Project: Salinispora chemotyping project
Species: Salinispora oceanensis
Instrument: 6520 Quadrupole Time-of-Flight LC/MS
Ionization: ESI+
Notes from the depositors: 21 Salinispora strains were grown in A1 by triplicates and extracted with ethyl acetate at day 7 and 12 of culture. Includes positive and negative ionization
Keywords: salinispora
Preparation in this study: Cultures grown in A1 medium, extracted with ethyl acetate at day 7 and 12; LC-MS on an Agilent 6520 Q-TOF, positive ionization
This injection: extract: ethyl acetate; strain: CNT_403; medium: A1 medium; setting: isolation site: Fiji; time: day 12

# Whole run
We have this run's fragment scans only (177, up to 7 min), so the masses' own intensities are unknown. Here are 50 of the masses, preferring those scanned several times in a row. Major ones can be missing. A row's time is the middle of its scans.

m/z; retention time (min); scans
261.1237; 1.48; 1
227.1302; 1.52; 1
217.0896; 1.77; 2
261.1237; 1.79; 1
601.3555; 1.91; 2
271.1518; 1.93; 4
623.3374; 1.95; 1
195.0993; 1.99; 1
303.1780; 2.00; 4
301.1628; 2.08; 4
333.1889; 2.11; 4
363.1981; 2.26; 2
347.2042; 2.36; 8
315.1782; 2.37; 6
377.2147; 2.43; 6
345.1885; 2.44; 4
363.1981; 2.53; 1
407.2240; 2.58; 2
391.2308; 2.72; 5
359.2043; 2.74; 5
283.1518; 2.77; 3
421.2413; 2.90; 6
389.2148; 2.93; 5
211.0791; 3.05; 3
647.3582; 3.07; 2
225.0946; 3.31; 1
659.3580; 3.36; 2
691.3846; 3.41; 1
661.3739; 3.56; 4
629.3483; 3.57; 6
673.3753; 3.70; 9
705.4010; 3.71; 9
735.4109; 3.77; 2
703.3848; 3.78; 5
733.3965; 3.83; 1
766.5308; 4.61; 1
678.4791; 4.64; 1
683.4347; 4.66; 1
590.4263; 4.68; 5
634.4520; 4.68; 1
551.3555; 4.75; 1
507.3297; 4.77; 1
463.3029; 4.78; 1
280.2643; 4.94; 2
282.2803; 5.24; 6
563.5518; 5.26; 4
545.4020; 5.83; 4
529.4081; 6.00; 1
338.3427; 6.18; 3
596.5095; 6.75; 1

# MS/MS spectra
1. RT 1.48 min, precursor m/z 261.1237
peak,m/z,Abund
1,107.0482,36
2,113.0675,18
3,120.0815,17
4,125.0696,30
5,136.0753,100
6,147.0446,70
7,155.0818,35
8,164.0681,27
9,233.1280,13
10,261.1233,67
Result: Tentatively cyclo(tyrosyl-prolyl), O=C1NC(Cc2ccc(O)cc2)C(=O)N2CCCC12 or a related isomer (C14H16N2O3, [M+H]+). Likely class: Carboxylic acids and derivatives.
Annotated peaks:
107.0482 = C7H7O+
120.0815 = C8H10N+
125.0696 = C6H9N2O+
136.0753 = C8H10NO+
147.0446 = C9H7O2+
155.0818 = C7H11N2O2+
233.1280 = C13H17N2O2+ (loss of CO)
261.1233 = precursor
Chance of each structure for C14H16N2O3 [M+H]+:
cyclo(tyrosyl-prolyl), O=C1NC(Cc2ccc(O)cc2)C(=O)N2CCCC12: 0.47
other: 0.53

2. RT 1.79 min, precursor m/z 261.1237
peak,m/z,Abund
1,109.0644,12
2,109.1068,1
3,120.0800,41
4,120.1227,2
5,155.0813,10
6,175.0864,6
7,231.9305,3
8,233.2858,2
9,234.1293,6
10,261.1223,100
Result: Ion C14H17N2O3+, likely [M+H]+ of C14H16N2O3; structure open.
Annotated peaks:
109.0644 = C7H9O+
120.0800 = C8H10N+
155.0813 = C7H11N2O2+
175.0864 = C10H11N2O+ (loss of C4H6O2)
261.1223 = precursor
Chance of each structure for C14H16N2O3 [M+H]+:
cyclo(Phe-4-Hyp), O=C1C(Cc2ccccc2)N=C(O)C2CC(O)CN12: 0.15
other: 0.85

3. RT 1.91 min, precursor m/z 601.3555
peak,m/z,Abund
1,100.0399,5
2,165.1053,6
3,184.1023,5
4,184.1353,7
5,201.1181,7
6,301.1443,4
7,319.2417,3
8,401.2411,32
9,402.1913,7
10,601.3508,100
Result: Likely deferrioxamine E, O=C1CCC(O)=NCCCCCN(O)C(=O)CCC(O)=NCCCCCN(O)C(=O)CCC(O)=NCCCCCN1O or a close isomer (C27H48N6O9, [M+H]+). Likely class: Macrolactams.
Annotated peaks:
100.0399 = C4H6NO2+
401.2411 = C18H33N4O6+
601.3508 = precursor
Chance of each structure for C27H48N6O9 [M+H]+:
deferrioxamine E, O=C1CCC(O)=NCCCCCN(O)C(=O)CCC(O)=NCCCCCN(O)C(=O)CCC(O)=NCCCCCN1O: 0.39
O=C1CCC(=O)N(O)CCCCCNC(=O)CCC(=O)N(O)CCCCCNC(=O)CC(O)C(=O)NCCCCCN1 (in silico): 0.05
other: 0.56

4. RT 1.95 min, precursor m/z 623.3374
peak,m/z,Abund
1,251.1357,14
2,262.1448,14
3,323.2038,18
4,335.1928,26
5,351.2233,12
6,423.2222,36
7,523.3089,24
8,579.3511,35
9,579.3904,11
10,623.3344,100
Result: Elutes with scan 3, and the two masses fit one molecule, C27H48N6O9, as [M+H]+ there and [M+Na]+ here. Tentatively deferrioxamine E, O=C1CCC(O)=NCCCCCN(O)C(=O)CCC(O)=NCCCCCN(O)C(=O)CCC(O)=NCCCCCN1O (C27H48N6O9, [M+Na]+). This scan alone may not settle the call.
Annotated peaks:
262.1448 = C15H20NO3+
623.3344 = precursor
Chance of each structure for C27H48N6O9 [M+Na]+:
deferrioxamine E, O=C1CCC(O)=NCCCCCN(O)C(=O)CCC(O)=NCCCCCN(O)C(=O)CCC(O)=NCCCCCN1O: 0.54
other: 0.46

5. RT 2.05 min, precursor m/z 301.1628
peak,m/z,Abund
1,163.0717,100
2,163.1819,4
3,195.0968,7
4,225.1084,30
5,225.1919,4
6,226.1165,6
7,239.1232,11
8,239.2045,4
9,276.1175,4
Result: Ion C11H21N6O4+, likely [M+H]+ of C11H20N6O4; structure open.
Annotated peaks:
225.1084 = C8H13N6O2+ (loss of C3H8O2)
239.1232 = C9H15N6O2+ (loss of C2H6O2)
Chance of each structure:
COCNc1nc(N(CO)COC)nc(N(CO)COC)n1 as [M+H-H2O]+: 0.18
COCNc1nc(NC(C)=O)nc(N(COC)COC)n1 as [M+H]+: 0.07
COCN(CO)c1nc(NCO)nc(N(COC)COC)n1 as [M+H-H2O]+: 0.06
COCNc1nc(N(C)COC)nc(N(C=O)COC)n1 as [M+H]+: 0.04
other: 0.65

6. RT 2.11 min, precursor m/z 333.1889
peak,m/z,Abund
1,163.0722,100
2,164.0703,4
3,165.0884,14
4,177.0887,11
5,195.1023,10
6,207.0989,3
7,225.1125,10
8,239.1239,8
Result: Ion C12H25N6O5+, likely [M+H]+ of C12H24N6O5; structure open.
Annotated peaks:
165.0884 = C6H9N6+
177.0887 = C7H9N6+
239.1239 = C9H15N6O2+
Chance of each structure for C12H24N6O5 [M+H]+:
COCN(COC)c1nc(NCO)nc(N(COC)COC)n1: 0.47
COCNc1nc(N(CO)COC)nc(N(COC)COC)n1: 0.30
other: 0.23

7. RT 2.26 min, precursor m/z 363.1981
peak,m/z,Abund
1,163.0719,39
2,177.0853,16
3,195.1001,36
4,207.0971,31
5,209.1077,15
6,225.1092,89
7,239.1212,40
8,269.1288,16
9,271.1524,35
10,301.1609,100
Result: Ion C13H27N6O6+, likely [M+H]+ of C13H26N6O6; structure open.
Annotated peaks:
207.0971 = C7H15N2O5+
225.1092 = C7H17N2O6+
301.1609 = C11H21N6O4+ (loss of C2H6O2)
Chance of each structure for C13H26N6O6 [M+H]+:
COCN(CO)c1nc(N(CO)COC)nc(N(COC)COC)n1: 0.51
COCN(COC)c1nc(N(CO)CO)nc(N(COC)COC)n1: 0.08
other: 0.41

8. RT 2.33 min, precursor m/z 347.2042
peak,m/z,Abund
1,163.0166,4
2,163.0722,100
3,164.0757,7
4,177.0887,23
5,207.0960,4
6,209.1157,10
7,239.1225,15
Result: Tentatively COCNc1nc(N(COC)COC)nc(N(COC)COC)n1 (C13H26N6O5, [M+H]+).
Annotated peaks:
177.0887 = C7H9N6+
Chance of each structure for C13H26N6O5 [M+H]+:
COCNc1nc(N(COC)COC)nc(N(COC)COC)n1: 0.69
other: 0.31

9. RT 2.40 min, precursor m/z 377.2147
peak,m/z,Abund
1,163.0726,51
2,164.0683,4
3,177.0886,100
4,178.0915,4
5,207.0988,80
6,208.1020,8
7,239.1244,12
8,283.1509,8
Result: C14H28N6O6, [M+H]+, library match (level 2). SMILES n1c(N(CO)COC)nc(N(COC)COC)nc1N(COC)COC.
Annotated peaks:
163.0726 = C6H7N6+
177.0886 = C7H9N6+
207.0988 = C8H11N6O+
239.1244 = C8H19N2O6+
283.1509 = C11H19N6O3+

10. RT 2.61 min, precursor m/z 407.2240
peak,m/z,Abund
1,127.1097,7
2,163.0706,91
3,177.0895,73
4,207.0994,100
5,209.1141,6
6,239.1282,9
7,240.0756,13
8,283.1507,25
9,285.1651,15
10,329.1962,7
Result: Ion C15H31N6O7+, likely [M+H]+ of C15H30N6O7; structure open.
Annotated peaks:
163.0706 = C5H11N2O4+
207.0994 = C8H11N6O+
283.1507 = C10H23N2O7+
Chance of each structure for C15H30N6O7 [M+H]+:
COCOCN(COC)c1nc(N(CO)COC)nc(N(COC)COC)n1: 0.49
other: 0.51

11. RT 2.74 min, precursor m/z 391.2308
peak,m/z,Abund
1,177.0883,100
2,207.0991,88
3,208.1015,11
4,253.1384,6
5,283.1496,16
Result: C15H30N6O6, seen as [M+H]+. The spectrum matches Hexa(methoxymethyl)melamine, C(OC)N(COC)c1nc(N(COC)COC)nc(N(COC)COC)n1 (MSI level 2). (Organic nitrogen compounds / Organonitrogen compounds).
Annotated peaks:
177.0883 = C7H9N6+
207.0991 = C8H11N6O+
253.1384 = C9H21N2O6+

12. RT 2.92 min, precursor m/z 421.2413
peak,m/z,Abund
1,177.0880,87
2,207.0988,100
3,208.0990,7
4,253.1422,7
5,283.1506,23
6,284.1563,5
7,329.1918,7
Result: Likely COCOCN(COC)c1nc(N(COC)COC)nc(N(COC)COC)n1 (C16H32N6O7, [M+H]+). Likely class: Organonitrogen compounds.
Annotated peaks:
207.0988 = C8H11N6O+
283.1506 = C10H23N2O7+
329.1918 = C13H25N6O4+ (loss of C3H8O3)
Chance of each structure for C16H32N6O7 [M+H]+:
COCOCN(COC)c1nc(N(COC)COC)nc(N(COC)COC)n1: 0.76
other: 0.24

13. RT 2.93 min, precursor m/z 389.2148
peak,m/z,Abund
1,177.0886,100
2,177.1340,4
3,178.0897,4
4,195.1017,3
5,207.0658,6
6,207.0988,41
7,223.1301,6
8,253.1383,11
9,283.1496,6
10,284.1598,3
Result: Ion C15H29N6O6+, likely [M+H]+ of C15H28N6O6; structure open.
Annotated peaks:
177.0886 = C7H9N6+
177.1340 = C6H17N4O2+
207.0988 = C8H11N6O+
253.1383 = C9H21N2O6+
283.1496 = C11H19N6O3+
Chance of each structure for C15H28N6O6 [M+H]+:
COCN(COC)c1nc(N(COC)COC)nc(N2COC(C)OC2)n1: 0.10
COCN(COC)c1nc(N(COC)COC)nc(N(COC)C(C)=O)n1 (in silico): 0.03
other: 0.87

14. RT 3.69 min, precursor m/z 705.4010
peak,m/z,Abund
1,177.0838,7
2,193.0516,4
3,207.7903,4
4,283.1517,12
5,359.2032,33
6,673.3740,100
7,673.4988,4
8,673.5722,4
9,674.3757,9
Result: C44H51F2N4O2+ fits the precursor's mass; [M+H]+ of C44H50F2N4O2. Structure not assigned.
Annotated peaks:
177.0838 = C7H11F2N2O+
283.1517 = C16H21F2O2+
359.2032 = C20H25F2N4+
673.3740 = C43H47F2N4O+ (loss of CH4O)

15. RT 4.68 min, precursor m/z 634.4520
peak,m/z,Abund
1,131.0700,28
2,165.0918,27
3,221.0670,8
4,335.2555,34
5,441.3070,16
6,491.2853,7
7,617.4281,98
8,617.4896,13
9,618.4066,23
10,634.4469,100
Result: Tentatively Nonoxynol-9, CCCCCCCCCc1ccc(OCCOCCOCCOCCOCCOCCOCCOCCOCCO)cc1 (C33H60O10, [M+NH4]+). This scan alone may not settle the call.
Annotated peaks:
131.0700 = C6H11O3+
165.0918 = C10H13O2+
335.2555 = C21H35O3+
441.3070 = C21H45O9+
491.2853 = C24H43O10+
617.4281 = C33H61O10+ (loss of NH3)
634.4469 = precursor
Chance of each structure for C33H60O10 [M+NH4]+:
Nonoxynol-9, CCCCCCCCCc1ccc(OCCOCCOCCOCCOCCOCCOCCOCCOCCO)cc1: 0.56
other: 0.44

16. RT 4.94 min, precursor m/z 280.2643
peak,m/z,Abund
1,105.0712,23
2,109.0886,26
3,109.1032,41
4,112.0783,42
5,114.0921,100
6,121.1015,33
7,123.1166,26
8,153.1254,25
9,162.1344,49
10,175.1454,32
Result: Tentatively the lipid FA 18:2 amide (C18H33NO, [M+H]+).

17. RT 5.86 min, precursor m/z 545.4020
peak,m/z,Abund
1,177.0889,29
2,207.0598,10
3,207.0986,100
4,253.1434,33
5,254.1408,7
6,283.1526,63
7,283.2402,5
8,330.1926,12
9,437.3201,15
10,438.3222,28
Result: Ion C26H53N6O6+, likely [M+H]+ of C26H52N6O6; structure open.
Annotated peaks:
177.0889 = C7H9N6+
207.0598 = C6H11N2O6+
283.2402 = C21H31+
330.1926 = C16H28NO6+
Chance of each structure for C26H52N6O6 [M+H]+:
CCCCCCCCCCCCOCN(COC)c1nc(N(COC)COC)nc(N(COC)COC)n1 (in silico): 0.22
other: 0.78

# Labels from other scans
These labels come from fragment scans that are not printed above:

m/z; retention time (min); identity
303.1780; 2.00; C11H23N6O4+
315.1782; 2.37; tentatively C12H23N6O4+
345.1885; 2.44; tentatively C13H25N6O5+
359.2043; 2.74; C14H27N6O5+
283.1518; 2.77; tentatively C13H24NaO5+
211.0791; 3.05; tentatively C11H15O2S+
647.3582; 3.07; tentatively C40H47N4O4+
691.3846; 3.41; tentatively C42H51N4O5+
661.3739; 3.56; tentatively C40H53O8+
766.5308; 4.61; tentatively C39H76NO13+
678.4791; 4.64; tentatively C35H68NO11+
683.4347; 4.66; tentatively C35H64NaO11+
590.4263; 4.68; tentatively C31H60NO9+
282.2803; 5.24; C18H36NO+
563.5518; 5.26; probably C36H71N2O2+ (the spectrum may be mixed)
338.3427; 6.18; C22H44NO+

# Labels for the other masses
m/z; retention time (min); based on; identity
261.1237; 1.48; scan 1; tentatively cyclo(tyrosyl-prolyl) or an isomer, C14H16N2O3 [M+H]+
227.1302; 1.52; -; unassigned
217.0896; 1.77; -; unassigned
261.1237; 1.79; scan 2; probably C14H16N2O3 [M+H]+
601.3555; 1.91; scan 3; likely deferrioxamine E or an isomer, C27H48N6O9 [M+H]+
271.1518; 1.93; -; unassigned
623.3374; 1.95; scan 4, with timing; probably [M+Na]+ of the molecule that gives 601.3555 (likely deferrioxamine E or an isomer)
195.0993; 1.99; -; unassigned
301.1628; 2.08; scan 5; probably C11H20N6O4 [M+H]+
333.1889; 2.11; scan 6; probably C12H24N6O5 [M+H]+
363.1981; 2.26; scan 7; probably C13H26N6O6 [M+H]+
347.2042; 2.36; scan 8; tentatively COCNc1nc(N(COC)COC)nc(N(COC)COC)n1, C13H26N6O5 [M+H]+, usually a lab contaminant
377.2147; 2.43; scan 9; putatively COCN(CO)c1nc(N(COC)COC)nc(N(COC)COC)n1, C14H28N6O6 [M+H]+, usually a lab contaminant
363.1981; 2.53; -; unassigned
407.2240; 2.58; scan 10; probably C15H30N6O7 [M+H]+
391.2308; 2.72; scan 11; putatively Hexa(methoxymethyl)melamine, C15H30N6O6 [M+H]+, usually a lab contaminant
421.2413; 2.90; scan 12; likely COCOCN(COC)c1nc(N(COC)COC)nc(N(COC)COC)n1, C16H32N6O7 [M+H]+, usually a lab contaminant
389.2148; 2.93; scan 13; probably C15H28N6O6 [M+H]+
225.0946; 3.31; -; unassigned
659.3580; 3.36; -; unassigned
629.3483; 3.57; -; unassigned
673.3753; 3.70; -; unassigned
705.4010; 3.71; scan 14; probably C44H50F2N4O2 [M+H]+
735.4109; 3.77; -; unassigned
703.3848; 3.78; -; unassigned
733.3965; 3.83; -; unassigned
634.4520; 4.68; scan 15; tentatively Nonoxynol-9, C33H60O10 [M+NH4]+, usually a lab contaminant
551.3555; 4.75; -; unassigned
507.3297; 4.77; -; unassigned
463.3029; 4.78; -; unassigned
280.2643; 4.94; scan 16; tentatively FA 18:2 amide, C18H33NO [M+H]+
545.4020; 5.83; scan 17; probably C26H52N6O6 [M+H]+
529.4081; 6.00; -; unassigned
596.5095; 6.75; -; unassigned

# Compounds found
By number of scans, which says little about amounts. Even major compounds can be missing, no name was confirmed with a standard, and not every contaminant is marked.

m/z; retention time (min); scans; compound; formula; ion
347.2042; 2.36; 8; tentatively COCNc1nc(N(COC)COC)nc(N(COC)COC)n1, usually a lab contaminant; C13H26N6O5; [M+H]+
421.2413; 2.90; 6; likely COCOCN(COC)c1nc(N(COC)COC)nc(N(COC)COC)n1, usually a lab contaminant; C16H32N6O7; [M+H]+
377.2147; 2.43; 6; putatively COCN(CO)c1nc(N(COC)COC)nc(N(COC)COC)n1, usually a lab contaminant; C14H28N6O6; [M+H]+
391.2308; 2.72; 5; putatively Hexa(methoxymethyl)melamine, usually a lab contaminant; C15H30N6O6; [M+H]+
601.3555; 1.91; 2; likely deferrioxamine E or an isomer; C27H48N6O9; [M+H]+
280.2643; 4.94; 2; tentatively FA 18:2 amide; C18H33NO; [M+H]+
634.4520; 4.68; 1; tentatively Nonoxynol-9, usually a lab contaminant; C33H60O10; [M+NH4]+
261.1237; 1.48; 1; tentatively cyclo(tyrosyl-prolyl) or an isomer; C14H16N2O3; [M+H]+